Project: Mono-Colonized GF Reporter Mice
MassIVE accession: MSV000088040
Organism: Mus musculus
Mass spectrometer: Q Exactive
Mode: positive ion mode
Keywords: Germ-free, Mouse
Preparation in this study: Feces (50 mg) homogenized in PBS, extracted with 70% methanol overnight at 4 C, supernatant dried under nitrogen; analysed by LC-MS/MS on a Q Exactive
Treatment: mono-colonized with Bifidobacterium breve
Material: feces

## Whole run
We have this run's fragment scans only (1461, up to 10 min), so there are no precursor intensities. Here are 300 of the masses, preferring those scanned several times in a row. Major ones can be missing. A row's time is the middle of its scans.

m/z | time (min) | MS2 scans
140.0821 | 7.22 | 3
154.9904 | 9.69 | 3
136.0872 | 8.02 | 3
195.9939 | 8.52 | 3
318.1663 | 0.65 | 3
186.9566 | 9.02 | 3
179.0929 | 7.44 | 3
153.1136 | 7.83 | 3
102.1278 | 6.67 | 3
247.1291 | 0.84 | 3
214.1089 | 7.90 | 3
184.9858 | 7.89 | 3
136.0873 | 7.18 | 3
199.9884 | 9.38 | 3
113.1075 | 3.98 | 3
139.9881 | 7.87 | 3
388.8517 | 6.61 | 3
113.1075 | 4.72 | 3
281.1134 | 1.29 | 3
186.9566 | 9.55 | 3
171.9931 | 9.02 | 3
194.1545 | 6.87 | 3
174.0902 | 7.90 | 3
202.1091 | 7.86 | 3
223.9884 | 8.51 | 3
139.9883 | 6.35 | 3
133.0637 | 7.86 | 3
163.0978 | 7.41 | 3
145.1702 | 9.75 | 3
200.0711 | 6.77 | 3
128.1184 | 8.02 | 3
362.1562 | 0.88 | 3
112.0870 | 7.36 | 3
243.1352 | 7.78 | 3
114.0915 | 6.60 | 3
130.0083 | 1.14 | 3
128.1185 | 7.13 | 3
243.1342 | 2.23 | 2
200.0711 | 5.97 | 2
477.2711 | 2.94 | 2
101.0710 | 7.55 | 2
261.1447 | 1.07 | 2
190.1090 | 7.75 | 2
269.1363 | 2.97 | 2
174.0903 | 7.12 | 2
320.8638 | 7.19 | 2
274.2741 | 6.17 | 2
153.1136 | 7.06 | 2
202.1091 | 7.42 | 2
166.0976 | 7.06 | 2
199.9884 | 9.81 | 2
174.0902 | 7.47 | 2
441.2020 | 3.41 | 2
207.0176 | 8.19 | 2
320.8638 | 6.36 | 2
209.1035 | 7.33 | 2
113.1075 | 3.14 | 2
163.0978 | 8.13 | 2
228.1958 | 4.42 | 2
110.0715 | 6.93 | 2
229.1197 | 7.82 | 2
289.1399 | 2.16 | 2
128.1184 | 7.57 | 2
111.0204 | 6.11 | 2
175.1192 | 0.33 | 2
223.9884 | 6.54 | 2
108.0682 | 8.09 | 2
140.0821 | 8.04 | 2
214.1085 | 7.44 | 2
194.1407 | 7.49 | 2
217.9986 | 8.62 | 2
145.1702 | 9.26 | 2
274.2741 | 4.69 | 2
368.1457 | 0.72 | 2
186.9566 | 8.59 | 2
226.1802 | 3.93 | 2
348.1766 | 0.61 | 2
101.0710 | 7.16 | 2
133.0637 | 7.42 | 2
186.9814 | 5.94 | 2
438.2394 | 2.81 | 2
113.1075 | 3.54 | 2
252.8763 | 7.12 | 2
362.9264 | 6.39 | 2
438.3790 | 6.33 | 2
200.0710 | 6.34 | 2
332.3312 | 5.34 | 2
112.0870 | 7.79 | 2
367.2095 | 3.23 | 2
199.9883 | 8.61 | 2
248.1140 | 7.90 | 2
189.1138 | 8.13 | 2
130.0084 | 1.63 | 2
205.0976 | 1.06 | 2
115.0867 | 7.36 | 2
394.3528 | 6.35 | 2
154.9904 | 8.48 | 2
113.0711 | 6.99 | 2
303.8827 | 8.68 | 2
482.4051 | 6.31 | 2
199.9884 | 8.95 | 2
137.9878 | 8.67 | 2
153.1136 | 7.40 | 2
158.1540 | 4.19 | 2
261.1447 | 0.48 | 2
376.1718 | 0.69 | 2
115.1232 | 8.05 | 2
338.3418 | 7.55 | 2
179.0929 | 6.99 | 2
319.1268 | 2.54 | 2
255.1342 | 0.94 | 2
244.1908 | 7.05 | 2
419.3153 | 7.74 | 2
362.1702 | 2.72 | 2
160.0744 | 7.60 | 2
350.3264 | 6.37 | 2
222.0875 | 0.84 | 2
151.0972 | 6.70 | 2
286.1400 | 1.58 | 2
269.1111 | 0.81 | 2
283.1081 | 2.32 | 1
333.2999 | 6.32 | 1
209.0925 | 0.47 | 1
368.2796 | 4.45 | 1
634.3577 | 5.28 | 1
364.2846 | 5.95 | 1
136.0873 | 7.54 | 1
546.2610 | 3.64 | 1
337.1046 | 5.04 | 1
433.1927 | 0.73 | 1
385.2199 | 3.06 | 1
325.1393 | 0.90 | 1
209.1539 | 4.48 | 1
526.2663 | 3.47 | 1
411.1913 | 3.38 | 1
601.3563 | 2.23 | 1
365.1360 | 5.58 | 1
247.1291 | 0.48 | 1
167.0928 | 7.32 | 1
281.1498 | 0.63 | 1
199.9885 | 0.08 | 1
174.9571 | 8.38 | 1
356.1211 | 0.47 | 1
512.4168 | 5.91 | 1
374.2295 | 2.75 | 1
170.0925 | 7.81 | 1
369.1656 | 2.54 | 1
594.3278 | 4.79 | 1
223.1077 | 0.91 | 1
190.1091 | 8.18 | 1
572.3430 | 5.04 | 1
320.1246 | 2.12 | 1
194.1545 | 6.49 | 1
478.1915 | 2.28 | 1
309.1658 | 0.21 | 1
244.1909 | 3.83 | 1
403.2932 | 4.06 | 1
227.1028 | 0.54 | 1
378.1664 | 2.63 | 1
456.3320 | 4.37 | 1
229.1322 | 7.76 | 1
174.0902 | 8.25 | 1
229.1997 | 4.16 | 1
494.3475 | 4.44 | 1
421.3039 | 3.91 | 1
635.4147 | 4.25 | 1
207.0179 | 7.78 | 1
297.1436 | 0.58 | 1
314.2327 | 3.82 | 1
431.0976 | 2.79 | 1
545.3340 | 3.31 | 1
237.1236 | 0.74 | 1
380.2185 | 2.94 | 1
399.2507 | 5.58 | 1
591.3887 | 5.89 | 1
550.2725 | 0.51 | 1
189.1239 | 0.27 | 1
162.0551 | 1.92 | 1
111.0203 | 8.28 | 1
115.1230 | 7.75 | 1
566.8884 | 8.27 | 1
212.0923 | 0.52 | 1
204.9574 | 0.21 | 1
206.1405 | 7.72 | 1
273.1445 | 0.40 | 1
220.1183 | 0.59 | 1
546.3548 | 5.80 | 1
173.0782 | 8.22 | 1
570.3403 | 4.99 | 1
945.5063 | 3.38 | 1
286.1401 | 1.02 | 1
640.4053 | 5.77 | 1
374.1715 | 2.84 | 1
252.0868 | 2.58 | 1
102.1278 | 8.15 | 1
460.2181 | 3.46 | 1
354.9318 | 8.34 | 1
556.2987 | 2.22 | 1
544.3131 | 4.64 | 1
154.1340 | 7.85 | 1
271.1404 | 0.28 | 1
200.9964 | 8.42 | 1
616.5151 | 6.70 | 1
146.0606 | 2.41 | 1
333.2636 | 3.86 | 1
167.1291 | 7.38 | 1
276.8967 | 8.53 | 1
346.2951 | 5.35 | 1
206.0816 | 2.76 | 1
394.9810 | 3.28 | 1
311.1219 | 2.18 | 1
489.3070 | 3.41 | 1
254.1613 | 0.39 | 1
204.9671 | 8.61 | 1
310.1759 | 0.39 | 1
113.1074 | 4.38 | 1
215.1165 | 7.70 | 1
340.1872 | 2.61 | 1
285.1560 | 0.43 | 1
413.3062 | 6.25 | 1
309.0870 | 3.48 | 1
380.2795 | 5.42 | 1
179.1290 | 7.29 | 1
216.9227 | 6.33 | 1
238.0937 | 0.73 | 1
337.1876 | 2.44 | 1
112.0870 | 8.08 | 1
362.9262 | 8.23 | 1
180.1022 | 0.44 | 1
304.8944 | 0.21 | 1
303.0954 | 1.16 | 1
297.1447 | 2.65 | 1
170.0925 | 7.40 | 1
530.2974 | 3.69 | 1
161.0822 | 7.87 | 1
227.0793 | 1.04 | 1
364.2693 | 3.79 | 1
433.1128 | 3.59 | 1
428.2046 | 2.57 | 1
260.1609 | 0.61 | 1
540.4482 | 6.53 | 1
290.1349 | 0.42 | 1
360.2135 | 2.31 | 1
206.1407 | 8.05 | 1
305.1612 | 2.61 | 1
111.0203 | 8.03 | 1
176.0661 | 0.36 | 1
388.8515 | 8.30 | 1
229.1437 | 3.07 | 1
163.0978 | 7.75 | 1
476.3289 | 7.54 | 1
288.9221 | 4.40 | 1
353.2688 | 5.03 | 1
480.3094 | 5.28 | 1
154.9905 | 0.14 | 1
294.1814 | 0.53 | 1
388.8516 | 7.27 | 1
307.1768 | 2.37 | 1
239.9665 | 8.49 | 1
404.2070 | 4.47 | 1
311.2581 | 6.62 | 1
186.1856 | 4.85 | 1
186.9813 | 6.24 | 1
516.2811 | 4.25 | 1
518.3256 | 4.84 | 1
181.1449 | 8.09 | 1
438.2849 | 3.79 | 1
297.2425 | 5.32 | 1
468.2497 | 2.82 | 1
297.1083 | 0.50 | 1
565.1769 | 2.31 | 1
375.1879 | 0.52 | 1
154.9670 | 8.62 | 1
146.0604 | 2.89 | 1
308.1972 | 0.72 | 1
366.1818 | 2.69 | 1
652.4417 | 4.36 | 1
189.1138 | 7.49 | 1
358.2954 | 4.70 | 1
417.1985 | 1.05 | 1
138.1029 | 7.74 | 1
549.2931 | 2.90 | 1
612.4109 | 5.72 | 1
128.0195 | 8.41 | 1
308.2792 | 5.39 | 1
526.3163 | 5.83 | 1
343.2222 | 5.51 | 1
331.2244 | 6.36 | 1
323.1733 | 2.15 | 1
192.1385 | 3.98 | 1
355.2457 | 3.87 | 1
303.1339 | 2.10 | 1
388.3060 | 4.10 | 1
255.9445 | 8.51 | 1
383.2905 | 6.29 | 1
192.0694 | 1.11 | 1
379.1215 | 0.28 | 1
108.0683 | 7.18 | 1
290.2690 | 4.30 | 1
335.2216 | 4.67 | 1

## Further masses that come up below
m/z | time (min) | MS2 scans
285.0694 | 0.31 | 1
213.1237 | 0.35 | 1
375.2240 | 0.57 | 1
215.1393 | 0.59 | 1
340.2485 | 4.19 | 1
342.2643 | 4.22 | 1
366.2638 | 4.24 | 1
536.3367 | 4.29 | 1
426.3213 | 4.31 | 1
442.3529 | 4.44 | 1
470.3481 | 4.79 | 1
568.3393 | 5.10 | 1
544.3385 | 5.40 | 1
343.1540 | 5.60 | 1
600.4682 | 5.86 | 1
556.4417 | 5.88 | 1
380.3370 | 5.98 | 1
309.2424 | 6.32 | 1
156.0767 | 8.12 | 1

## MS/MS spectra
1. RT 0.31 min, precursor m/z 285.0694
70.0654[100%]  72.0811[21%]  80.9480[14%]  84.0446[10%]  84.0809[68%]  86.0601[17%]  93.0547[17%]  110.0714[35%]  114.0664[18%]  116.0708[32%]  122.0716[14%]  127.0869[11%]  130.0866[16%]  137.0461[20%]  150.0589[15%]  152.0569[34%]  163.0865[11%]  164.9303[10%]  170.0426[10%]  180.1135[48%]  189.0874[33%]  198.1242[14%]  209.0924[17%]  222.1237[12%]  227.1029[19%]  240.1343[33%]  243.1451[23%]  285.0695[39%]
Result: [M+Na]+ of C9H14N2O7; a weak lead is Asp-Glu, NC(CC(=O)O)C(=O)NC(CCC(=O)O)C(=O)O or something close to it. (p = 0.54).
Assigned peaks: m/z 70.0654 C4H8N+; m/z 72.0811 C4H10N+; m/z 84.0446 C4H6NO+; m/z 84.0809 C5H10N+; m/z 86.0601 C4H8NO+; m/z 93.0547 C3H9O3+; m/z 116.0708 C5H10NO2+; m/z 127.0869 C6H11N2O+; m/z 130.0866 C6H12NO2+; m/z 170.0426 C5H9NNaO4+; m/z 189.0874 C7H13N2O4+ (loss of C2HNaO3); m/z 285.0695 C9H14N2NaO7+ precursor

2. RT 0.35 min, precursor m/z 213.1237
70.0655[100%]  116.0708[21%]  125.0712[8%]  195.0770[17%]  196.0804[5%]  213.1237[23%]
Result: Likely Pro-Pro, O=C(O)C1CCCN1C(=O)C1CCCN1 or a close isomer (C10H16N2O3, [M+H]+). (p = 0.72). Likely class: Carboxylic acids and derivatives.
Assigned peaks: m/z 70.0655 C4H8N+; m/z 116.0708 C5H10NO2+ (loss of C5H7NO); m/z 125.0712 C6H9N2O+ (loss of C4H8O2); m/z 213.1237 C10H17N2O3+ precursor

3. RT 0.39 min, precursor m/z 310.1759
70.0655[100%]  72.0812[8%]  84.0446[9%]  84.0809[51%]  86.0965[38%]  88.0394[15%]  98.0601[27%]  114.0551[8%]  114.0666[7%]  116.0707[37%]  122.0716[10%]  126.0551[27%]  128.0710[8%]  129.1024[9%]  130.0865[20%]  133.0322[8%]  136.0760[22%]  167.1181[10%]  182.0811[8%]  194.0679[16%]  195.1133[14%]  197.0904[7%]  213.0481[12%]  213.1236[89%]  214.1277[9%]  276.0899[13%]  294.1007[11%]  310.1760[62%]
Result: Likely Pro-Pro-Pro, O=C(O)C1CCCN1C(=O)C1CCCN1C(=O)C1CCCN1 or a close isomer (C15H23N3O4, [M+H]+). (p = 0.73). Likely class: Polypeptides.
Assigned peaks: m/z 70.0655 C4H8N+; m/z 72.0812 C4H10N+; m/z 84.0446 C4H6NO+; m/z 84.0809 C5H10N+; m/z 86.0965 C5H12N+; m/z 88.0394 C3H6NO2+; m/z 98.0601 C5H8NO+; m/z 114.0551 C5H8NO2+; m/z 114.0666 C4H8N3O+; m/z 116.0707 C5H10NO2+; m/z 122.0716 C6H8N3+; m/z 126.0551 C6H8NO2+; m/z 128.0710 C6H10NO2+; m/z 129.1024 C6H13N2O+; m/z 130.0865 C6H12NO2+; m/z 136.0760 C8H10NO+; m/z 167.1181 C9H15N2O+; m/z 182.0811 C9H12NO3+; m/z 194.0679 C9H10N2O3+•; m/z 195.1133 C10H15N2O2+; m/z 213.1236 C10H17N2O3+ (loss of C5H7NO); m/z 310.1760 C15H24N3O4+ precursor

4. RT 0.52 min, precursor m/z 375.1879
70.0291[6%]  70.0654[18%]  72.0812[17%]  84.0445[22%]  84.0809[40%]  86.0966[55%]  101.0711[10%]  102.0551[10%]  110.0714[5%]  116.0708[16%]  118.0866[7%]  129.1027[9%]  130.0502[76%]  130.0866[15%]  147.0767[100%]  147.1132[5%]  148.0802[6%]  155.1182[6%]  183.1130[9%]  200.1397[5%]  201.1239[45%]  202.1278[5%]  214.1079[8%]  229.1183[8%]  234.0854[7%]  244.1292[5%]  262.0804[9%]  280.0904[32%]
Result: [M+H]+ of C15H26N4O7; a weak lead is Leu-Asp-Gln, CC(C)CC(N)C(=O)NC(CC(=O)O)C(=O)NC(CCC(N)=O)C(=O)O or something close to it. (p = 0.50).
Assigned peaks: m/z 70.0291 C3H4NO+; m/z 70.0654 C4H8N+; m/z 72.0812 C4H10N+; m/z 84.0445 C4H6NO+; m/z 84.0809 C5H10N+; m/z 86.0966 C5H12N+; m/z 101.0711 C4H9N2O+; m/z 102.0551 C4H8NO2+; m/z 110.0714 C5H8N3+; m/z 116.0708 C5H10NO2+; m/z 118.0866 C5H12NO2+; m/z 129.1027 C6H13N2O+; m/z 130.0502 C5H8NO3+; m/z 130.0866 C6H12NO2+; m/z 147.0767 C5H11N2O3+; m/z 147.1132 C6H15N2O2+; m/z 155.1182 C8H15N2O+; m/z 183.1130 C9H15N2O2+; m/z 200.1397 C9H18N3O2+; m/z 201.1239 C9H17N2O3+; m/z 214.1079 C10H16NO4+; m/z 229.1183 C10H17N2O4+; m/z 244.1292 C10H18N3O4+

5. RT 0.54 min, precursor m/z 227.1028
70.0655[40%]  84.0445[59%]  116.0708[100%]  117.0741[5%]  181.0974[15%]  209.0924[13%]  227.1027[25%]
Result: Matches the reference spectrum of PyroGlu-Pro. Formula C10H14N2O4, ion [M+H]+, structure O=C1CCC(C(=O)N2CCCC2C(=O)O)N1. (Carboxylic acids and derivatives).
Assigned peaks: m/z 70.0655 C4H8N+ pyrrolinium (proline/pyrrolidine immonium); m/z 84.0445 C4H6NO+; m/z 116.0708 C5H10NO2+; m/z 181.0974 C9H13N2O2+ (loss of CH2O2); m/z 209.0924 C10H13N2O3+ (loss of H2O); m/z 227.1027 C10H15N2O4+ precursor

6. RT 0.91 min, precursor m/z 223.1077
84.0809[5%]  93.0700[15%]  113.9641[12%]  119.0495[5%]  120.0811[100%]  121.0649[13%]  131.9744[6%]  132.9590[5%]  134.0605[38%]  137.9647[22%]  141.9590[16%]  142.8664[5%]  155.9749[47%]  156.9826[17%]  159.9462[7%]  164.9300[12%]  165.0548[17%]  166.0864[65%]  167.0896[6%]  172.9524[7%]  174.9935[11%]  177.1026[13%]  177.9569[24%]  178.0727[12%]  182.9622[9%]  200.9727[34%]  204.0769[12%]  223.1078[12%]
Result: Likely Glycyl-phenylalanine, NCC(=O)NC(Cc1ccccc1)C(=O)O or a close isomer (C11H14N2O3, [M+H]+). (p = 0.86). Likely class: Carboxylic acids and derivatives.
Assigned peaks: m/z 84.0809 C5H10N+; m/z 93.0700 C7H9+; m/z 119.0495 C8H7O+; m/z 120.0811 C8H10N+; m/z 121.0649 C8H9O+; m/z 134.0605 C8H8NO+ (loss of C3H7NO2); m/z 165.0548 C9H9O3+ (loss of C2H6N2); m/z 166.0864 C9H12NO2+ (loss of C2H3NO); m/z 177.1026 C10H13N2O+ (loss of CH2O2); m/z 223.1078 C11H15N2O3+ precursor

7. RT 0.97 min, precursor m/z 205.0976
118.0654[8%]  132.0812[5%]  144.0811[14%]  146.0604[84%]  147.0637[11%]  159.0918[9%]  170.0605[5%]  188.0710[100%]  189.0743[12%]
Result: [M+H]+, C11H12N2O2, NC(Cc1c[nH]c2ccccc12)C(=O)O, Tryptophan [level 2] Ambiguous: O=C(O)CNCc1c[nH]c2ccccc12 fits too. Compound class: Indoles and derivatives.
Assigned peaks: m/z 118.0654 C8H8N+ (loss of C3H5NO2); m/z 132.0812 C9H10N+ (loss of C2H3NO2); m/z 144.0811 C10H10N+ (loss of CH3NO2); m/z 146.0604 C9H8NO+ (loss of C2H5NO); m/z 159.0918 C10H11N2+ (loss of CH2O2); m/z 170.0605 C11H8NO+ (loss of H2O + NH3); m/z 188.0710 C11H10NO2+ (loss of NH3)

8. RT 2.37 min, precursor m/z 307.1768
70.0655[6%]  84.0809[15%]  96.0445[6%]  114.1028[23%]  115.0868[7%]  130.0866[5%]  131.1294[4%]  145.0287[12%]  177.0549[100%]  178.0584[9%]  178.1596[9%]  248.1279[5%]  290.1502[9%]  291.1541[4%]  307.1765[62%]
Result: [M+H]+ of C15H22N4O3: Feruloyl agmatine, COc1cc(C=CC(=O)NCCCCNC(=N)N)ccc1O, or an isomer much like it. (p = 0.92). Likely class: Cinnamic acids and derivatives.
Assigned peaks: m/z 70.0655 C4H8N+; m/z 84.0809 C5H10N+; m/z 96.0445 C5H6NO+; m/z 114.1028 C5H12N3+; m/z 115.0868 C5H11N2O+; m/z 130.0866 C6H12NO2+; m/z 131.1294 C5H15N4+; m/z 145.0287 C9H5O2+; m/z 177.0549 C10H9O3+; m/z 178.1596 C12H20N+; m/z 248.1279 C14H18NO3+ (loss of CH5N3); m/z 290.1502 C15H20N3O3+ (loss of NH3); m/z 307.1765 C15H23N4O3+ precursor
Structure candidates for C15H22N4O3 [M+H]+, most likely first: 0.44 Feruloyl agmatine, COc1cc(C=CC(=O)NCCCCNC(=N)N)ccc1O; 0.56 none of these

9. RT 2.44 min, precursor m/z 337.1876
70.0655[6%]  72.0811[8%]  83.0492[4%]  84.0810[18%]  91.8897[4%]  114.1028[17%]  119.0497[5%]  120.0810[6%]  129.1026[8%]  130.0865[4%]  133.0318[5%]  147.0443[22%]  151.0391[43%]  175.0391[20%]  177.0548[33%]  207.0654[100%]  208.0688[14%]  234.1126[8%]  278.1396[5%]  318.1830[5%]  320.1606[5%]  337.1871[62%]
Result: Likely Sinapoylagmatine, COc1cc(C=CC(=O)NCCCCN=C(N)N)cc(OC)c1O or a close isomer (C16H24N4O4, [M+H]+). (p = 0.82).
Assigned peaks: m/z 70.0655 C4H8N+; m/z 72.0811 C4H10N+; m/z 83.0492 C5H7O+; m/z 84.0810 C5H10N+; m/z 114.1028 C5H12N3+; m/z 119.0497 C8H7O+; m/z 120.0810 C8H10N+; m/z 129.1026 C6H13N2O+; m/z 130.0865 C6H12NO2+; m/z 147.0443 C9H7O2+; m/z 151.0391 C8H7O3+; m/z 175.0391 C10H7O3+; m/z 177.0548 C10H9O3+; m/z 207.0654 C11H11O4+; m/z 234.1126 C13H16NO3+; m/z 278.1396 C15H20NO4+ (loss of CH5N3); m/z 320.1606 C16H22N3O4+ (loss of NH3); m/z 337.1871 C16H25N4O4+ precursor
Structure candidates for C16H24N4O4 [M+H]+, most likely first: 0.41 Sinapoylagmatine, COc1cc(C=CC(=O)NCCCCN=C(N)N)cc(OC)c1O; 0.59 none of these

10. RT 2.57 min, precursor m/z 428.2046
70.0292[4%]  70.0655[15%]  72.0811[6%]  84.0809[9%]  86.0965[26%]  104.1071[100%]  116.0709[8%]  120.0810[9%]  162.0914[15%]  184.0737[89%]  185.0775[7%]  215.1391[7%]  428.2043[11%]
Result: Likely the lipid LPC 9:1;O2 (C17H34NO9P, [M+H]+). (p = 0.75).
Assigned peaks: m/z 70.0292 C3H4NO+; m/z 70.0655 C4H8N+; m/z 72.0811 C4H10N+; m/z 84.0809 C5H10N+; m/z 86.0965 C5H12N+; m/z 104.1071 C5H14NO+; m/z 116.0709 C5H10NO2+; m/z 120.0810 C8H10N+; m/z 162.0914 C10H12NO+; m/z 184.0737 C5H15NO4P+; m/z 428.2043 C17H35NO9P+ precursor

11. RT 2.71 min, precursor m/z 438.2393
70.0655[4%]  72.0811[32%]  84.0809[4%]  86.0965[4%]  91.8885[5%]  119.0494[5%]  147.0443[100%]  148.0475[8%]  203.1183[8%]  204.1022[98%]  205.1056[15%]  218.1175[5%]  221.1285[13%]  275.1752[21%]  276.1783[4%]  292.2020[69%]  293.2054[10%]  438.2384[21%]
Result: Level 3: C25H31N3O4 | [M+H]+ | Dicoumaroyl Spermidine or isomer | C(CCNC(=O)C=Cc1ccc(O)cc1)NCCCCNC(=O)C=Cc1ccc(O)cc1. Belongs to Benzene and substituted derivatives.
Assigned peaks: m/z 72.0811 C4H10N+; m/z 119.0494 C8H7O+; m/z 147.0443 C9H7O2+; m/z 203.1183 C12H15N2O+; m/z 204.1022 C12H14NO2+; m/z 221.1285 C12H17N2O2+; m/z 275.1752 C16H23N2O2+; m/z 292.2020 C16H26N3O2+; m/z 438.2384 C25H32N3O4+ precursor

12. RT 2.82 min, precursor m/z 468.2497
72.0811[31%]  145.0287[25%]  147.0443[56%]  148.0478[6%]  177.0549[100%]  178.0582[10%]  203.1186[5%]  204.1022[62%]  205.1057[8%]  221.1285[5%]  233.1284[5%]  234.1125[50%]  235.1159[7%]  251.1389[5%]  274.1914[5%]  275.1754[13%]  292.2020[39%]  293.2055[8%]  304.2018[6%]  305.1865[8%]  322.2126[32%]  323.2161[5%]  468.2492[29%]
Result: [M+H]+ of C26H33N3O5; a weak lead is COc1cc(C=CC(=O)NCCCCNCCCNC(=O)C=Cc2ccc(O)cc2)ccc1O or something close to it. (p = 0.52).
Assigned peaks: m/z 72.0811 C4H10N+; m/z 145.0287 C9H5O2+; m/z 147.0443 C9H7O2+; m/z 177.0549 C10H9O3+; m/z 203.1186 C12H15N2O+; m/z 204.1022 C12H14NO2+; m/z 221.1285 C12H17N2O2+; m/z 233.1284 C13H17N2O2+; m/z 234.1125 C13H16NO3+; m/z 251.1389 C13H19N2O3+; m/z 274.1914 C16H24N3O+; m/z 275.1754 C16H23N2O2+; m/z 292.2020 C16H26N3O2+; m/z 304.2018 C17H26N3O2+; m/z 305.1865 C17H25N2O3+; m/z 322.2126 C17H28N3O3+; m/z 468.2492 C26H34N3O5+ precursor
Structure candidates for C26H33N3O5 [M+H]+, most likely first: 0.04 COc1cc(C=CC(=O)NCCCCNCCCNC(=O)C=Cc2ccc(O)cc2)ccc1O; 0.04 COc1cc(C=CC(=O)NCCCN(CCCCN)C(=O)C=Cc2ccc(O)cc2)ccc1O; 0.03 COc1cc(C=CC(=O)NCCCNCCCCNC(=O)C=Cc2ccc(O)cc2)ccc1O; 0.03 COc1cc(C=CC(=O)N(CCCCN)CCCNC(=O)C=Cc2ccc(O)cc2)ccc1O; 0.86 none of these

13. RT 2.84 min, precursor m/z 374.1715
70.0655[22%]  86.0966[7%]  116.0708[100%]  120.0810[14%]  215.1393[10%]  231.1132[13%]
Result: [M+H]+ of C19H23N3O5; a weak lead is O=C1CCC(C(=O)NC(Cc2ccccc2)C(=O)N2CCCC2C(=O)O)N1 or something close to it. (p = 0.60).
Assigned peaks: m/z 70.0655 C4H8N+; m/z 86.0966 C5H12N+; m/z 116.0708 C5H10NO2+; m/z 120.0810 C8H10N+; m/z 215.1393 C10H19N2O3+; m/z 231.1132 C13H15N2O2+

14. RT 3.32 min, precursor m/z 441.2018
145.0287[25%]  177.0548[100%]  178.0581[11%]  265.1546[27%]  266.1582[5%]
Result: Level 2: Diferuloyl putrescine | C24H28N2O6 | [M+H]+ | COc1cc(C=CC(=O)NCCCCNC(=O)C=Cc2ccc(O)c(OC)c2)ccc1O. (Benzenoids / Phenols).
Assigned peaks: m/z 145.0287 C9H5O2+; m/z 177.0548 C10H9O3+ feruloyl acylium; m/z 265.1546 C14H21N2O3+

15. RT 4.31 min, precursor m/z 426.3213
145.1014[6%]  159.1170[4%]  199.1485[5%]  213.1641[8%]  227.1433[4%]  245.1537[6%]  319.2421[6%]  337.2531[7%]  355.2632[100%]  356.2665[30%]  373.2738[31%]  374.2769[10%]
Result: Neutral formula C24H40O5 ([M+NH4]+); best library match cholic acid, SMILES CC(CCC(=O)O)C1CCC2C3C(O)CC4CC(O)CCC4(C)C3CC(O)C12C. Compound class: Lipids and lipid-like molecules / Steroids and steroid derivatives.
Assigned peaks: m/z 145.1014 C11H13+; m/z 159.1170 C12H15+; m/z 199.1485 C15H19+; m/z 213.1641 C16H21+; m/z 227.1433 C16H19O+; m/z 337.2531 C24H33O+; m/z 355.2632 C24H35O2+; m/z 373.2738 C24H37O3+ (loss of 2 H2O + NH3)

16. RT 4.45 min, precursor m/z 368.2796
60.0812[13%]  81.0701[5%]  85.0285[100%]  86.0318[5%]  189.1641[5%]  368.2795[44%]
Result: [M+H]+ of CAR 14:2, C21H37NO4 (rule-based lipid annotation).
Assigned peaks: m/z 60.0812 C3H10N+; m/z 81.0701 C6H9+; m/z 85.0285 C4H5O2+; m/z 189.1641 C14H21+; m/z 368.2795 C21H38NO4+ precursor

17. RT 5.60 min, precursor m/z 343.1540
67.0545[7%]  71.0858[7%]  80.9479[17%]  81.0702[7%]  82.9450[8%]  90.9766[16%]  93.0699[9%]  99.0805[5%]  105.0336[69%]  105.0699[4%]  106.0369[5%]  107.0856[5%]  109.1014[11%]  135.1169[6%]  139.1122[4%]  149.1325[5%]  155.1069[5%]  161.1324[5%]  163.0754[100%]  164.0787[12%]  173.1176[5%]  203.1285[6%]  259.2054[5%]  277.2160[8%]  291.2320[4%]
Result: [M+H]+ of C20H22O5; a weak lead is Di(propylene glycol) dibenzoate, CC(COCC(C)OC(=O)c1ccccc1)OC(=O)c1ccccc1 or something close to it. (p = 0.65). Likely class: Benzene and substituted derivatives.
Assigned peaks: m/z 67.0545 C5H7+; m/z 71.0858 C5H11+; m/z 81.0702 C6H9+; m/z 93.0699 C7H9+; m/z 99.0805 C6H11O+; m/z 105.0336 C7H5O+; m/z 105.0699 C8H9+; m/z 107.0856 C8H11+; m/z 109.1014 C8H13+; m/z 135.1169 C10H15+; m/z 139.1122 C9H15O+; m/z 149.1325 C11H17+; m/z 155.1069 C9H15O2+; m/z 161.1324 C12H17+; m/z 163.0754 C10H11O2+; m/z 173.1176 C9H17O3+
Structure candidates for C20H22O5 [M+H]+, most likely first: 0.29 Di(propylene glycol) dibenzoate, CC(COCC(C)OC(=O)c1ccccc1)OC(=O)c1ccccc1; 0.18 2-(2-benzoyloxypropoxy)propyl benzoate, CC(COC(=O)c1ccccc1)OCC(C)OC(=O)c1ccccc1; 0.09 3-(3-benzoyloxypropoxy)propyl benzoate, O=C(OCCCOCCCOC(=O)c1ccccc1)c1ccccc1; 0.04 1-(1-benzoyloxypropoxy)propyl benzoate, CCC(OC(=O)c1ccccc1)OC(CC)OC(=O)c1ccccc1; 0.40 none of these

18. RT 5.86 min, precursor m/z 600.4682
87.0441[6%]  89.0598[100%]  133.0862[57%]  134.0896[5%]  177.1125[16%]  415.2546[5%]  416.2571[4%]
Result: Likely Polidocanol, CCCCCCCCCCCCOCCOCCOCCOCCOCCOCCOCCOCCOCCO or a close isomer (C30H62O10, [M+NH4]+). (p = 0.85). Likely class: Organooxygen compounds.
Assigned peaks: m/z 87.0441 C4H7O2+; m/z 89.0598 C4H9O2+; m/z 133.0862 C6H13O3+; m/z 177.1125 C8H17O4+; m/z 415.2546 C18H39O10+

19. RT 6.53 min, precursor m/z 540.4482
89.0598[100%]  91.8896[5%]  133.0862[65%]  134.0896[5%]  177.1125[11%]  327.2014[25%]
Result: [M+NH4]+ of C28H58O8; a weak lead is CCCCCCCCCCCCCCOCCOCCOCCOCCOCCOCCOCCO or something close to it. (p = 0.59). Likely class: Organooxygen compounds.
Assigned peaks: m/z 327.2014 C14H31O8+

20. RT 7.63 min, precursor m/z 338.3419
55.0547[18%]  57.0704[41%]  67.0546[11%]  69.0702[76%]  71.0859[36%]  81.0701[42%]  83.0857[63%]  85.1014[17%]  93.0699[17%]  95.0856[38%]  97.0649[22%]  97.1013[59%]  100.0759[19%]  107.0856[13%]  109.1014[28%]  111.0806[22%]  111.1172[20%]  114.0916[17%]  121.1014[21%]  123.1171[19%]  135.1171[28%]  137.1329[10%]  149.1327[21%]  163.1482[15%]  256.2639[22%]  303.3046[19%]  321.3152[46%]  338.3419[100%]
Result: Lipid FA 22:1 amide (C22H43NO, [M+H]+), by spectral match. Class: fatty acid amide.
Assigned peaks: m/z 55.0547 C4H7+; m/z 57.0704 C4H9+; m/z 67.0546 C5H7+; m/z 69.0702 C5H9+; m/z 71.0859 C5H11+; m/z 81.0701 C6H9+; m/z 83.0857 C6H11+; m/z 85.1014 C6H13+; m/z 93.0699 C7H9+; m/z 95.0856 C7H11+; m/z 97.0649 C6H9O+; m/z 97.1013 C7H13+; m/z 100.0759 C5H10NO+; m/z 107.0856 C8H11+; m/z 109.1014 C8H13+; m/z 111.0806 C7H11O+; m/z 111.1172 C8H15+; m/z 114.0916 C6H12NO+; m/z 121.1014 C9H13+; m/z 123.1171 C9H15+; m/z 135.1171 C10H15+; m/z 137.1329 C10H17+; m/z 149.1327 C11H17+; m/z 163.1482 C12H19+; m/z 303.3046 C22H39+ (loss of H2O + NH3); m/z 321.3152 C22H41O+ (loss of NH3); m/z 338.3419 C22H44NO+ precursor

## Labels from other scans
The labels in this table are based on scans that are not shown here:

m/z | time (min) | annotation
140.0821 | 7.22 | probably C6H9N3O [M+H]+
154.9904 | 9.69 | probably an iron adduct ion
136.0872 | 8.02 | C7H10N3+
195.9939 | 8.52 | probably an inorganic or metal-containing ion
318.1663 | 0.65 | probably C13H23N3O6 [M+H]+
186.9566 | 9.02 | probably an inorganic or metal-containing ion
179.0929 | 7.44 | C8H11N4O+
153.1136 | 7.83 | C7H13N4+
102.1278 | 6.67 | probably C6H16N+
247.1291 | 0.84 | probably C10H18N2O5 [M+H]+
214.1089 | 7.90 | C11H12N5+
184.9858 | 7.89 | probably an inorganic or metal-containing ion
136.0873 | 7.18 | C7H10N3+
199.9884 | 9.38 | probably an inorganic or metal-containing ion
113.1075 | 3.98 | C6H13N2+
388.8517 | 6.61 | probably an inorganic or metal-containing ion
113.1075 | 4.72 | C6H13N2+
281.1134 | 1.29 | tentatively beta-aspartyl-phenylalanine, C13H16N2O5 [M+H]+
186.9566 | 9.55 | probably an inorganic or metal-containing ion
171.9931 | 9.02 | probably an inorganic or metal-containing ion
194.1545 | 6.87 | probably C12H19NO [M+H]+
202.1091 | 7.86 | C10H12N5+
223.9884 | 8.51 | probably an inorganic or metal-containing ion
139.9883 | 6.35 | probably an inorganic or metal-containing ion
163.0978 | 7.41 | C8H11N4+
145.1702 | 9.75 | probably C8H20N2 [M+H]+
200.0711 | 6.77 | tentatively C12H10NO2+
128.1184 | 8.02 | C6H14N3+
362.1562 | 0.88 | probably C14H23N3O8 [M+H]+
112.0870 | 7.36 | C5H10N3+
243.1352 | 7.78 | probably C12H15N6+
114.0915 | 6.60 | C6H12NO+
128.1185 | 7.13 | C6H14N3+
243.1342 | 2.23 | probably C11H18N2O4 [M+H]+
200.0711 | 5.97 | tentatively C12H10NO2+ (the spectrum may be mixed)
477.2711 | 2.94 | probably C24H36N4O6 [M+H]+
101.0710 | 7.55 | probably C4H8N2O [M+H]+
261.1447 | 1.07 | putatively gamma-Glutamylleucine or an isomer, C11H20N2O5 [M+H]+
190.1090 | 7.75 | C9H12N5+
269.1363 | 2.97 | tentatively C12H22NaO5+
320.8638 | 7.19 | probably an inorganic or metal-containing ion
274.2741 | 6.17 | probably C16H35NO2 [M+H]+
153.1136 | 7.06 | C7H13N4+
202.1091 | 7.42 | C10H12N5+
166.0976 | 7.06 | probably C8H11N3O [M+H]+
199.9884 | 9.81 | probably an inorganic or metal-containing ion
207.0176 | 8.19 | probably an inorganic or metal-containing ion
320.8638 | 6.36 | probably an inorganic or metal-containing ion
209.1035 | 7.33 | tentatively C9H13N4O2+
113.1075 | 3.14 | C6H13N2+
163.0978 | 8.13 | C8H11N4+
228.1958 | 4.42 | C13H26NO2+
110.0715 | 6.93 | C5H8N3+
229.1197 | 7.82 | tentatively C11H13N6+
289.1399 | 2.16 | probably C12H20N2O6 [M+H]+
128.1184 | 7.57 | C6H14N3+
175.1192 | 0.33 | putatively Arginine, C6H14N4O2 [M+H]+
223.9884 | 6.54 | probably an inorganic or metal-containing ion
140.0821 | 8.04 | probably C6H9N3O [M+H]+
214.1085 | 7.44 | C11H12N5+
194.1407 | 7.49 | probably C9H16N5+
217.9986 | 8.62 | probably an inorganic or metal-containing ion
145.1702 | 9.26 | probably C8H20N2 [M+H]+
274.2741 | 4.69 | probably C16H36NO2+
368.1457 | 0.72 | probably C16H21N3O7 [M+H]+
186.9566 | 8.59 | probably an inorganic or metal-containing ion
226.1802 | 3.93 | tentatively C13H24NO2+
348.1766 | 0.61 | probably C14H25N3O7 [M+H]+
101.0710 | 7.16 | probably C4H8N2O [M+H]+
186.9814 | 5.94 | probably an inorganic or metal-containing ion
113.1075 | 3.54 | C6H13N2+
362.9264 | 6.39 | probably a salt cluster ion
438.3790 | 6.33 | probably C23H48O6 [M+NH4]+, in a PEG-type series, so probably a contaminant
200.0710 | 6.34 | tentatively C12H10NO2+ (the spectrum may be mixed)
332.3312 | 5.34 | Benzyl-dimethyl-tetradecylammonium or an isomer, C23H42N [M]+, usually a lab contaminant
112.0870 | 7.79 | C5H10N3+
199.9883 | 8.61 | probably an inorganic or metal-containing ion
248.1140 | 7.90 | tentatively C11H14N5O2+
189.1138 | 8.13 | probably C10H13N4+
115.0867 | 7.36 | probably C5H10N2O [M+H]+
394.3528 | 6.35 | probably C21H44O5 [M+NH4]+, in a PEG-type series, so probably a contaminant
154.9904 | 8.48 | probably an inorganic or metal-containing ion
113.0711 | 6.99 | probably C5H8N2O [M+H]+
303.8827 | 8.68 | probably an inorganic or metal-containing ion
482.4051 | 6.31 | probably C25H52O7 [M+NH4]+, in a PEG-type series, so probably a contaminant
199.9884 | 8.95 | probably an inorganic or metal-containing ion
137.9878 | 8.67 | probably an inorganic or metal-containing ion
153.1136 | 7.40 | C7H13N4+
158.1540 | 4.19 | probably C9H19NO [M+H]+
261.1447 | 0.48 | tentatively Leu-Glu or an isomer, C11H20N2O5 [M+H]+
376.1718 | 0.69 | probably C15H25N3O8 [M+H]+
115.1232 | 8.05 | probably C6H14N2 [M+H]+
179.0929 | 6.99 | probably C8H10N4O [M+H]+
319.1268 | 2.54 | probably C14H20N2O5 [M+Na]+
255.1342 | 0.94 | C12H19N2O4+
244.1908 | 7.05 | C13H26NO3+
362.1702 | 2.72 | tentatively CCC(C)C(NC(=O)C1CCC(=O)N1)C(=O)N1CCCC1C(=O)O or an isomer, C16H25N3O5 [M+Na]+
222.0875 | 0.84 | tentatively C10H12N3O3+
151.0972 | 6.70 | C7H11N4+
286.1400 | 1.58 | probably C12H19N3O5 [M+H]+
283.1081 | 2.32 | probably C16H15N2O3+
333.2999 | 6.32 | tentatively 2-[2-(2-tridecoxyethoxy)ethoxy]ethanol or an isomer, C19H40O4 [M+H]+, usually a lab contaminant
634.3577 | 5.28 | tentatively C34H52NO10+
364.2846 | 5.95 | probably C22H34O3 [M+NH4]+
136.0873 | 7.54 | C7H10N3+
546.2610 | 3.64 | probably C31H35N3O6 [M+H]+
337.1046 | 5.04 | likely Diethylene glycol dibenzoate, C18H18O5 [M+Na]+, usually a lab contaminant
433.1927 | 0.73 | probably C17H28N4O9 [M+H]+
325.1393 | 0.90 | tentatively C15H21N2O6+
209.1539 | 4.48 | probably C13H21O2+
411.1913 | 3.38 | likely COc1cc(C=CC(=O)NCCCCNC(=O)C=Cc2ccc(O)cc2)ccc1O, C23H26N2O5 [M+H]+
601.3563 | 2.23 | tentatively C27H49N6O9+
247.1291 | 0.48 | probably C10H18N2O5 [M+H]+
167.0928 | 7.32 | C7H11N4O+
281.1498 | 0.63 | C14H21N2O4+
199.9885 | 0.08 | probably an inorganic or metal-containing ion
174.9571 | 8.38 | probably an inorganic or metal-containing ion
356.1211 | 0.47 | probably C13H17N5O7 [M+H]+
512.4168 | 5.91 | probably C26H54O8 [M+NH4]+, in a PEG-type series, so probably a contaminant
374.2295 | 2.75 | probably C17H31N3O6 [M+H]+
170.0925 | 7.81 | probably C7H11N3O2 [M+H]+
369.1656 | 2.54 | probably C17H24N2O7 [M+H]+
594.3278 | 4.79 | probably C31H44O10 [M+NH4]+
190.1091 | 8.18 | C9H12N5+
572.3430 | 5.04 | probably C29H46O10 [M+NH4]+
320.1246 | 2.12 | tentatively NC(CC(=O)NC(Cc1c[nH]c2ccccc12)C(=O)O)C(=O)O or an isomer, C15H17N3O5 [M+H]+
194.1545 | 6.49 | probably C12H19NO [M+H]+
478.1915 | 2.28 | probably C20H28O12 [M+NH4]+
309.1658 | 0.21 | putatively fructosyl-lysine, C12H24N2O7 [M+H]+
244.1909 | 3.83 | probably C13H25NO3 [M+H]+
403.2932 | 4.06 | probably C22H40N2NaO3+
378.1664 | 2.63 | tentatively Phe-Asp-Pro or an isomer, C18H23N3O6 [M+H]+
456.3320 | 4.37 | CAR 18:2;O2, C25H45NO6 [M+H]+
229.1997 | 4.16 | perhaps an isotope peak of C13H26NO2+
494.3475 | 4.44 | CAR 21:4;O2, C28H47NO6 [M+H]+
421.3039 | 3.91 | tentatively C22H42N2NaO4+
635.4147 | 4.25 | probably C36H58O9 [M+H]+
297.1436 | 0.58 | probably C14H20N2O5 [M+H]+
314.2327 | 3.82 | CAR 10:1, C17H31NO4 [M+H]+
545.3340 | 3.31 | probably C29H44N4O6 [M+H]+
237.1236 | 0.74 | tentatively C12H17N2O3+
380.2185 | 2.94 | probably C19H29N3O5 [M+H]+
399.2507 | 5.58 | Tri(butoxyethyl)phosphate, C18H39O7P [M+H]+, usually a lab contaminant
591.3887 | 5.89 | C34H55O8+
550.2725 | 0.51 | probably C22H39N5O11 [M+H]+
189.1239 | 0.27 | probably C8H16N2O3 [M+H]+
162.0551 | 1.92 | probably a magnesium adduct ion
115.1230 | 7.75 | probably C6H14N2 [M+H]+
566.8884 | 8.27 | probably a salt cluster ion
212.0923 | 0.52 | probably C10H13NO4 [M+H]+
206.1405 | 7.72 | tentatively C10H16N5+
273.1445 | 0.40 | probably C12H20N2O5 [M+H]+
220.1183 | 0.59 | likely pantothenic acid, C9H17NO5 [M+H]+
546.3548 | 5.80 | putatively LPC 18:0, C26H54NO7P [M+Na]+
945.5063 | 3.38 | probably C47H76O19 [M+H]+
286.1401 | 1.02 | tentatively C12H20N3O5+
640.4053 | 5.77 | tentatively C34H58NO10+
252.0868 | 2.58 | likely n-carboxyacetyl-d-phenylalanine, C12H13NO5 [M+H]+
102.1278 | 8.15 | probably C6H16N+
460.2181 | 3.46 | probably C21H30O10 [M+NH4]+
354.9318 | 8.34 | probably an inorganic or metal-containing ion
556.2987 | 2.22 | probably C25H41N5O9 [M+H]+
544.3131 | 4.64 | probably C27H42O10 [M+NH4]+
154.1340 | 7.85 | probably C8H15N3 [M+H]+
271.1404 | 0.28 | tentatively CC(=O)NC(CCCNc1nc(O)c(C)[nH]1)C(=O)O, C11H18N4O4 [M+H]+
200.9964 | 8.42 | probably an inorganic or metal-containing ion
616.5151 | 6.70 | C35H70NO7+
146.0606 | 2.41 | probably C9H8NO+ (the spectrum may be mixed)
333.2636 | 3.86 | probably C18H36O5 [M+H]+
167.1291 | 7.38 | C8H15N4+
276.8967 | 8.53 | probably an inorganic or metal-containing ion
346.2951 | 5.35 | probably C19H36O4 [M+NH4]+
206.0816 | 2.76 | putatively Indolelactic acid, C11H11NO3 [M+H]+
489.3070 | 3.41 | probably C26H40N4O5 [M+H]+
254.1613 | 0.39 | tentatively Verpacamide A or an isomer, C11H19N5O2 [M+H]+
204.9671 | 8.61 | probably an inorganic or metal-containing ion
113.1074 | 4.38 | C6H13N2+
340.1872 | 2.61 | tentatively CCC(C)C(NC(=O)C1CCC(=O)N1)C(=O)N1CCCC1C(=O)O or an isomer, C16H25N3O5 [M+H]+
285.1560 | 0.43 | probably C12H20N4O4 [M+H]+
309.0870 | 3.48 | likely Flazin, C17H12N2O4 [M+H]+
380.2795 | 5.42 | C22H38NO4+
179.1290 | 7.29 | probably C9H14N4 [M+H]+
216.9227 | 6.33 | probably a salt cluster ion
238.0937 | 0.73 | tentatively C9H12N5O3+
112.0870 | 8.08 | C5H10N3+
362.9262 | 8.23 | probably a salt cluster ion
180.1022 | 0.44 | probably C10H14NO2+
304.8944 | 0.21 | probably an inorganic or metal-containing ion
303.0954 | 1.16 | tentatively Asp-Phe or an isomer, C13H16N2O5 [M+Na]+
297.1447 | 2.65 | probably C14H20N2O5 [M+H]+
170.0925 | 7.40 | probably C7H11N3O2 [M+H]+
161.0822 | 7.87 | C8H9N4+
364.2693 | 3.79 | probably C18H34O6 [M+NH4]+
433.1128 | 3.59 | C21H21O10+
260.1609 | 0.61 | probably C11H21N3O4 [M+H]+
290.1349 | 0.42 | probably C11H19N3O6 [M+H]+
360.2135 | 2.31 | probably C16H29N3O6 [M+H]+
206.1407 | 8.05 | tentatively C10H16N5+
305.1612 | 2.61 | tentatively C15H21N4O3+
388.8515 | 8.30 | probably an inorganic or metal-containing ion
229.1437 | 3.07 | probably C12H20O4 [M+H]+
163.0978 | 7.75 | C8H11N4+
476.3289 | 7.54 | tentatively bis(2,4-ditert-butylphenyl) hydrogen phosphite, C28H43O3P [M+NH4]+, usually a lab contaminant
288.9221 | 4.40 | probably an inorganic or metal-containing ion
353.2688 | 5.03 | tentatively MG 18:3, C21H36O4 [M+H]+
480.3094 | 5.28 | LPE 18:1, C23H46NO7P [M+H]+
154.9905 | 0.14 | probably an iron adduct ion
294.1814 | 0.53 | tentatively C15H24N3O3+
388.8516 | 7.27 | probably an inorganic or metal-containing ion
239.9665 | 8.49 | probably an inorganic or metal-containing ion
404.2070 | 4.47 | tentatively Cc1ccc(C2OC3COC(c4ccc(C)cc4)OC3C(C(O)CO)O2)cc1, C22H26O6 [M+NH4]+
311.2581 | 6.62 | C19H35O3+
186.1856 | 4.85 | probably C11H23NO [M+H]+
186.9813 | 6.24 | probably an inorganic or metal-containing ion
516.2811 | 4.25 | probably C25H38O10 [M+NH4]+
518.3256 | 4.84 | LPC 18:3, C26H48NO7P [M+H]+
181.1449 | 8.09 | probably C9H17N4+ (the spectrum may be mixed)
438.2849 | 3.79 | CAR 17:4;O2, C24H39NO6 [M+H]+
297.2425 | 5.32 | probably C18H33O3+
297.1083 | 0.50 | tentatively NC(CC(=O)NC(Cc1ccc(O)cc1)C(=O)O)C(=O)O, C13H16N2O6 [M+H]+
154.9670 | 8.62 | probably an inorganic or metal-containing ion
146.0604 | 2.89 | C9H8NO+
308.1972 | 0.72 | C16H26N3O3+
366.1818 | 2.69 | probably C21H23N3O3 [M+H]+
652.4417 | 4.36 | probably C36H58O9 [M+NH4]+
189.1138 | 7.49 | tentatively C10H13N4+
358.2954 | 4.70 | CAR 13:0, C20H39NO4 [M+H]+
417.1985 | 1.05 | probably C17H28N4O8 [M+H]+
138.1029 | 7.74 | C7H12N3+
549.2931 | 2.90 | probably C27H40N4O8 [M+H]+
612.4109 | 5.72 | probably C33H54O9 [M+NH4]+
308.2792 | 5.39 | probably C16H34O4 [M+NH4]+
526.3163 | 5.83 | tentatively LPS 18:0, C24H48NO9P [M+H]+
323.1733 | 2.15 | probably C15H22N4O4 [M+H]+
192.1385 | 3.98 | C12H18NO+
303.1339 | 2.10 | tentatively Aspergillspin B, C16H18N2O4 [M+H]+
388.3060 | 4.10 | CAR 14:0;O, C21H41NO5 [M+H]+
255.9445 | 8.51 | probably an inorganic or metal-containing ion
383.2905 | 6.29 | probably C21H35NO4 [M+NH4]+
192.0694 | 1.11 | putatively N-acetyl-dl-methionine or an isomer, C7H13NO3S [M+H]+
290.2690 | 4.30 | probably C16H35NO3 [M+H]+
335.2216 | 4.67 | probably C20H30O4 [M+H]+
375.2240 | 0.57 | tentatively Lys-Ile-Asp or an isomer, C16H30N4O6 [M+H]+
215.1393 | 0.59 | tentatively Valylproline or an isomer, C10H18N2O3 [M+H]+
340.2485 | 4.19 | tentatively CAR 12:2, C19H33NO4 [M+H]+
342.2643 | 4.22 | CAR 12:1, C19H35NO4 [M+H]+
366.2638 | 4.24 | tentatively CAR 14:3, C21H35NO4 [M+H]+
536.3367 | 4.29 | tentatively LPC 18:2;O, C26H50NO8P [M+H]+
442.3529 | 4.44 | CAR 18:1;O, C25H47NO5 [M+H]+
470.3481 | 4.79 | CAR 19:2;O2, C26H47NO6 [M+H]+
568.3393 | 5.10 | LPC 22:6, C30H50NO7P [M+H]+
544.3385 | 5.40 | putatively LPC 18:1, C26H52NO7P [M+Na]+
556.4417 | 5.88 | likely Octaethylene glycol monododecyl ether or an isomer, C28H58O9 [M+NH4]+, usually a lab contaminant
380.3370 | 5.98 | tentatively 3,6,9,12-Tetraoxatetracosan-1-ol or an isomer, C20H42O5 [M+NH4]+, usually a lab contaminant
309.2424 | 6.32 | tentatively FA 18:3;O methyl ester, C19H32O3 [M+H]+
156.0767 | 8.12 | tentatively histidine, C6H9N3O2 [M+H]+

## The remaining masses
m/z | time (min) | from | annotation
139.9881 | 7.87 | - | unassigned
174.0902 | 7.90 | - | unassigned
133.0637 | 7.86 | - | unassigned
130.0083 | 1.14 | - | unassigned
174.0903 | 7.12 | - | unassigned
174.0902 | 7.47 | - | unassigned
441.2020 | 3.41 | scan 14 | putatively Diferuloyl putrescine, C24H28N2O6 [M+H]+
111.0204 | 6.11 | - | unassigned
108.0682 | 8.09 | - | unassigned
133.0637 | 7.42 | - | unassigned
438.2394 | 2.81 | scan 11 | tentatively Dicoumaroyl Spermidine or an isomer, C25H31N3O4 [M+H]+
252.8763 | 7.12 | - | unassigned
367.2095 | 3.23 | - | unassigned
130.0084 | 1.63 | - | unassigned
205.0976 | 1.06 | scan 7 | putatively Tryptophan or an isomer, C11H12N2O2 [M+H]+
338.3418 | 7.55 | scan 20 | putatively FA 22:1 amide, C22H43NO [M+H]+, usually a lab contaminant
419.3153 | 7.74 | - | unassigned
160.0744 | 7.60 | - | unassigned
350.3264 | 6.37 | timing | probably [M+NH4]+ of the molecule that gives 333.2999 (tentatively 2-[2-(2-tridecoxyethoxy)ethoxy]ethanol or an isomer), usually a lab contaminant
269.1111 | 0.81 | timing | probably [M+Na]+ of the molecule that gives 247.1291 (C10H18N2O5)
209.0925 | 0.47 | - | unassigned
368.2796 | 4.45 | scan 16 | CAR 14:2, C21H37NO4 [M+H]+
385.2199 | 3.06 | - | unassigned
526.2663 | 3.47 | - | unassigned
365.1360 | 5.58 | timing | probably [M+Na]+ of the molecule that gives 343.1540 (tentatively Di(propylene glycol) dibenzoate or an isomer), usually a lab contaminant
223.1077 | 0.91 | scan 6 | likely Glycyl-phenylalanine or an isomer, C11H14N2O3 [M+H]+
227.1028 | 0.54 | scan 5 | putatively PyroGlu-Pro, C10H14N2O4 [M+H]+
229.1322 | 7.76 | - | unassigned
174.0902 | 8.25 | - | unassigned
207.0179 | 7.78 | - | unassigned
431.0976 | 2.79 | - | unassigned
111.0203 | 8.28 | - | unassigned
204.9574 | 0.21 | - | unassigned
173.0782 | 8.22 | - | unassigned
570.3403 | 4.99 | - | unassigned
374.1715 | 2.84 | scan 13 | tentatively O=C1CCC(C(=O)NC(Cc2ccccc2)C(=O)N2CCCC2C(=O)O)N1 or an isomer, C19H23N3O5 [M+H]+
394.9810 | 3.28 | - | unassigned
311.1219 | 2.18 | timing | probably [M+Na]+ of the molecule that gives 289.1399 (C12H20N2O6)
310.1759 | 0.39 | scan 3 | likely Pro-Pro-Pro or an isomer, C15H23N3O4 [M+H]+
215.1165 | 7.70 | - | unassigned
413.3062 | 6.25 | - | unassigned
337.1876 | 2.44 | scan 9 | likely Sinapoylagmatine or an isomer, C16H24N4O4 [M+H]+
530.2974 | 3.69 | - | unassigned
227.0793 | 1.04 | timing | probably [M+Na]+ of the molecule that gives 205.0976 (putatively Tryptophan or an isomer)
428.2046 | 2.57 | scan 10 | likely LPC 9:1;O2, C17H34NO9P [M+H]+
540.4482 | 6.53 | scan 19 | tentatively CCCCCCCCCCCCCCOCCOCCOCCOCCOCCOCCOCCO or an isomer, C28H58O8 [M+NH4]+, usually a lab contaminant
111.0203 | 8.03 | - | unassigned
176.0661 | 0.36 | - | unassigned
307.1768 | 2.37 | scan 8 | Feruloyl agmatine or an isomer, C15H22N4O3 [M+H]+
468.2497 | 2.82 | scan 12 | tentatively COc1cc(C=CC(=O)NCCCCNCCCNC(=O)C=Cc2ccc(O)cc2)ccc1O or an isomer, C26H33N3O5 [M+H]+
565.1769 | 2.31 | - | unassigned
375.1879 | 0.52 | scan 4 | tentatively Leu-Asp-Gln or an isomer, C15H26N4O7 [M+H]+
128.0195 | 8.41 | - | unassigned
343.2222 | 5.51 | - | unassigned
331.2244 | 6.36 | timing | probably [M+Na]+ of the molecule that gives 309.2424 (tentatively FA 18:3;O methyl ester)
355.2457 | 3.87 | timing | probably [M+Na]+ of the molecule that gives 333.2636 (C18H36O5)
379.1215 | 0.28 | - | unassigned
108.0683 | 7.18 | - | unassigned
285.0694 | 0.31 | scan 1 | tentatively Asp-Glu or an isomer, C9H14N2O7 [M+Na]+
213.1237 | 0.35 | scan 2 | likely Pro-Pro or an isomer, C10H16N2O3 [M+H]+
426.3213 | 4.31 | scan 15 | putatively cholic acid, C24H40O5 [M+NH4]+
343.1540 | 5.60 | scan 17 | tentatively Di(propylene glycol) dibenzoate or an isomer, C20H22O5 [M+H]+, usually a lab contaminant
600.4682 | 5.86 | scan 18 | likely Polidocanol or an isomer, C30H62O10 [M+NH4]+, usually a lab contaminant

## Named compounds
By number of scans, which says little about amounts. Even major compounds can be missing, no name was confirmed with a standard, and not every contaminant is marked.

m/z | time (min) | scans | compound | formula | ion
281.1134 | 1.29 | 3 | tentatively beta-aspartyl-phenylalanine | C13H16N2O5 | [M+H]+
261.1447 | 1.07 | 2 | putatively gamma-Glutamylleucine or an isomer | C11H20N2O5 | [M+H]+
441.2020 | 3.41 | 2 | putatively Diferuloyl putrescine | C24H28N2O6 | [M+H]+
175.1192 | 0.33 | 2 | putatively Arginine | C6H14N4O2 | [M+H]+
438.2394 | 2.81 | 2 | tentatively Dicoumaroyl Spermidine or an isomer | C25H31N3O4 | [M+H]+
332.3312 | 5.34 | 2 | Benzyl-dimethyl-tetradecylammonium or an isomer, usually a lab contaminant | C23H42N | [M]+
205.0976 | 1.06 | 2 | putatively Tryptophan or an isomer | C11H12N2O2 | [M+H]+
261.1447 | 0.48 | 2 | tentatively Leu-Glu or an isomer | C11H20N2O5 | [M+H]+
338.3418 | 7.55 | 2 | putatively FA 22:1 amide, usually a lab contaminant | C22H43NO | [M+H]+
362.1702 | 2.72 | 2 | tentatively CCC(C)C(NC(=O)C1CCC(=O)N1)C(=O)N1CCCC1C(=O)O or an isomer | C16H25N3O5 | [M+Na]+
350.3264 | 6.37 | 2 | tentatively 2-[2-(2-tridecoxyethoxy)ethoxy]ethanol or an isomer, usually a lab contaminant | C19H40O4 | probably [M+NH4]+
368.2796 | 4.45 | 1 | CAR 14:2 | C21H37NO4 | [M+H]+
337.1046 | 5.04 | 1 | likely Diethylene glycol dibenzoate, usually a lab contaminant | C18H18O5 | [M+Na]+
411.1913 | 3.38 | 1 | likely COc1cc(C=CC(=O)NCCCCNC(=O)C=Cc2ccc(O)cc2)ccc1O | C23H26N2O5 | [M+H]+
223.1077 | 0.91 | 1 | likely Glycyl-phenylalanine or an isomer | C11H14N2O3 | [M+H]+
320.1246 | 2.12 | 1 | tentatively NC(CC(=O)NC(Cc1c[nH]c2ccccc12)C(=O)O)C(=O)O or an isomer | C15H17N3O5 | [M+H]+
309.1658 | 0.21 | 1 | putatively fructosyl-lysine | C12H24N2O7 | [M+H]+
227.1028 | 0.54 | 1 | putatively PyroGlu-Pro | C10H14N2O4 | [M+H]+
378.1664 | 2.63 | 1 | tentatively Phe-Asp-Pro or an isomer | C18H23N3O6 | [M+H]+
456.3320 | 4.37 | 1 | CAR 18:2;O2 | C25H45NO6 | [M+H]+
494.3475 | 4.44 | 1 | CAR 21:4;O2 | C28H47NO6 | [M+H]+
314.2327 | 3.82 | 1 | CAR 10:1 | C17H31NO4 | [M+H]+
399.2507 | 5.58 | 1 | Tri(butoxyethyl)phosphate, usually a lab contaminant | C18H39O7P | [M+H]+
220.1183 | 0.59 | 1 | likely pantothenic acid | C9H17NO5 | [M+H]+
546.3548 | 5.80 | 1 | putatively LPC 18:0 | C26H54NO7P | [M+Na]+
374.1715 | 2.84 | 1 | tentatively O=C1CCC(C(=O)NC(Cc2ccccc2)C(=O)N2CCCC2C(=O)O)N1 or an isomer | C19H23N3O5 | [M+H]+
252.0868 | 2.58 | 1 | likely n-carboxyacetyl-d-phenylalanine | C12H13NO5 | [M+H]+
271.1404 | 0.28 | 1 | tentatively CC(=O)NC(CCCNc1nc(O)c(C)[nH]1)C(=O)O | C11H18N4O4 | [M+H]+
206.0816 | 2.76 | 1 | putatively Indolelactic acid | C11H11NO3 | [M+H]+
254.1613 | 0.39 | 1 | tentatively Verpacamide A or an isomer | C11H19N5O2 | [M+H]+
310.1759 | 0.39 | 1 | likely Pro-Pro-Pro or an isomer | C15H23N3O4 | [M+H]+
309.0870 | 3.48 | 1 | likely Flazin | C17H12N2O4 | [M+H]+
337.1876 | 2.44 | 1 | likely Sinapoylagmatine or an isomer | C16H24N4O4 | [M+H]+
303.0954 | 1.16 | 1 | tentatively Asp-Phe or an isomer | C13H16N2O5 | [M+Na]+
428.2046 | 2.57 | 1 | likely LPC 9:1;O2 | C17H34NO9P | [M+H]+
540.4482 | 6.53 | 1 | tentatively CCCCCCCCCCCCCCOCCOCCOCCOCCOCCOCCOCCO or an isomer, usually a lab contaminant | C28H58O8 | [M+NH4]+
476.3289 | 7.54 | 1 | tentatively bis(2,4-ditert-butylphenyl) hydrogen phosphite, usually a lab contaminant | C28H43O3P | [M+NH4]+
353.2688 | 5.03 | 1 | tentatively MG 18:3 | C21H36O4 | [M+H]+
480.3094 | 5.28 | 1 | LPE 18:1 | C23H46NO7P | [M+H]+
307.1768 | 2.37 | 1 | Feruloyl agmatine or an isomer | C15H22N4O3 | [M+H]+
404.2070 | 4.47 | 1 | tentatively Cc1ccc(C2OC3COC(c4ccc(C)cc4)OC3C(C(O)CO)O2)cc1 | C22H26O6 | [M+NH4]+
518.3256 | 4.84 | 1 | LPC 18:3 | C26H48NO7P | [M+H]+
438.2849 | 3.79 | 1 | CAR 17:4;O2 | C24H39NO6 | [M+H]+
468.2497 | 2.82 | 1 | tentatively COc1cc(C=CC(=O)NCCCCNCCCNC(=O)C=Cc2ccc(O)cc2)ccc1O or an isomer | C26H33N3O5 | [M+H]+
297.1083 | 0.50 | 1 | tentatively NC(CC(=O)NC(Cc1ccc(O)cc1)C(=O)O)C(=O)O | C13H16N2O6 | [M+H]+
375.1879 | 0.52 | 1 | tentatively Leu-Asp-Gln or an isomer | C15H26N4O7 | [M+H]+
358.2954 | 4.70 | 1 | CAR 13:0 | C20H39NO4 | [M+H]+
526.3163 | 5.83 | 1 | tentatively LPS 18:0 | C24H48NO9P | [M+H]+
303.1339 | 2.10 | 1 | tentatively Aspergillspin B | C16H18N2O4 | [M+H]+
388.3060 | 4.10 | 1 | CAR 14:0;O | C21H41NO5 | [M+H]+
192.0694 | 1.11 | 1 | putatively N-acetyl-dl-methionine or an isomer | C7H13NO3S | [M+H]+
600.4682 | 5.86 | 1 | likely Polidocanol or an isomer, usually a lab contaminant | C30H62O10 | [M+NH4]+
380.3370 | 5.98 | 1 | tentatively 3,6,9,12-Tetraoxatetracosan-1-ol or an isomer, usually a lab contaminant | C20H42O5 | [M+NH4]+
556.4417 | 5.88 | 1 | likely Octaethylene glycol monododecyl ether or an isomer, usually a lab contaminant | C28H58O9 | [M+NH4]+
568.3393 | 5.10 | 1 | LPC 22:6 | C30H50NO7P | [M+H]+
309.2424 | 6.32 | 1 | tentatively FA 18:3;O methyl ester | C19H32O3 | [M+H]+
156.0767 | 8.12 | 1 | tentatively histidine | C6H9N3O2 | [M+H]+
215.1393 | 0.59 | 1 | tentatively Valylproline or an isomer | C10H18N2O3 | [M+H]+
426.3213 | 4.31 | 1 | putatively cholic acid | C24H40O5 | [M+NH4]+
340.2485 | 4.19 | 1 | tentatively CAR 12:2 | C19H33NO4 | [M+H]+
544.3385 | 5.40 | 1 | putatively LPC 18:1 | C26H52NO7P | [M+Na]+
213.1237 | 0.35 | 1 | likely Pro-Pro or an isomer | C10H16N2O3 | [M+H]+
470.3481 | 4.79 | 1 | CAR 19:2;O2 | C26H47NO6 | [M+H]+
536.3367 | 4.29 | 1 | tentatively LPC 18:2;O | C26H50NO8P | [M+H]+
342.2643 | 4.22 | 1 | CAR 12:1 | C19H35NO4 | [M+H]+
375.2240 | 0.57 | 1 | tentatively Lys-Ile-Asp or an isomer | C16H30N4O6 | [M+H]+
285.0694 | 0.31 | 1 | tentatively Asp-Glu or an isomer | C9H14N2O7 | [M+Na]+
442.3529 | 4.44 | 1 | CAR 18:1;O | C25H47NO5 | [M+H]+
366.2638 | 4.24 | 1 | tentatively CAR 14:3 | C21H35NO4 | [M+H]+
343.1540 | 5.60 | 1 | tentatively Di(propylene glycol) dibenzoate or an isomer, usually a lab contaminant | C20H22O5 | [M+H]+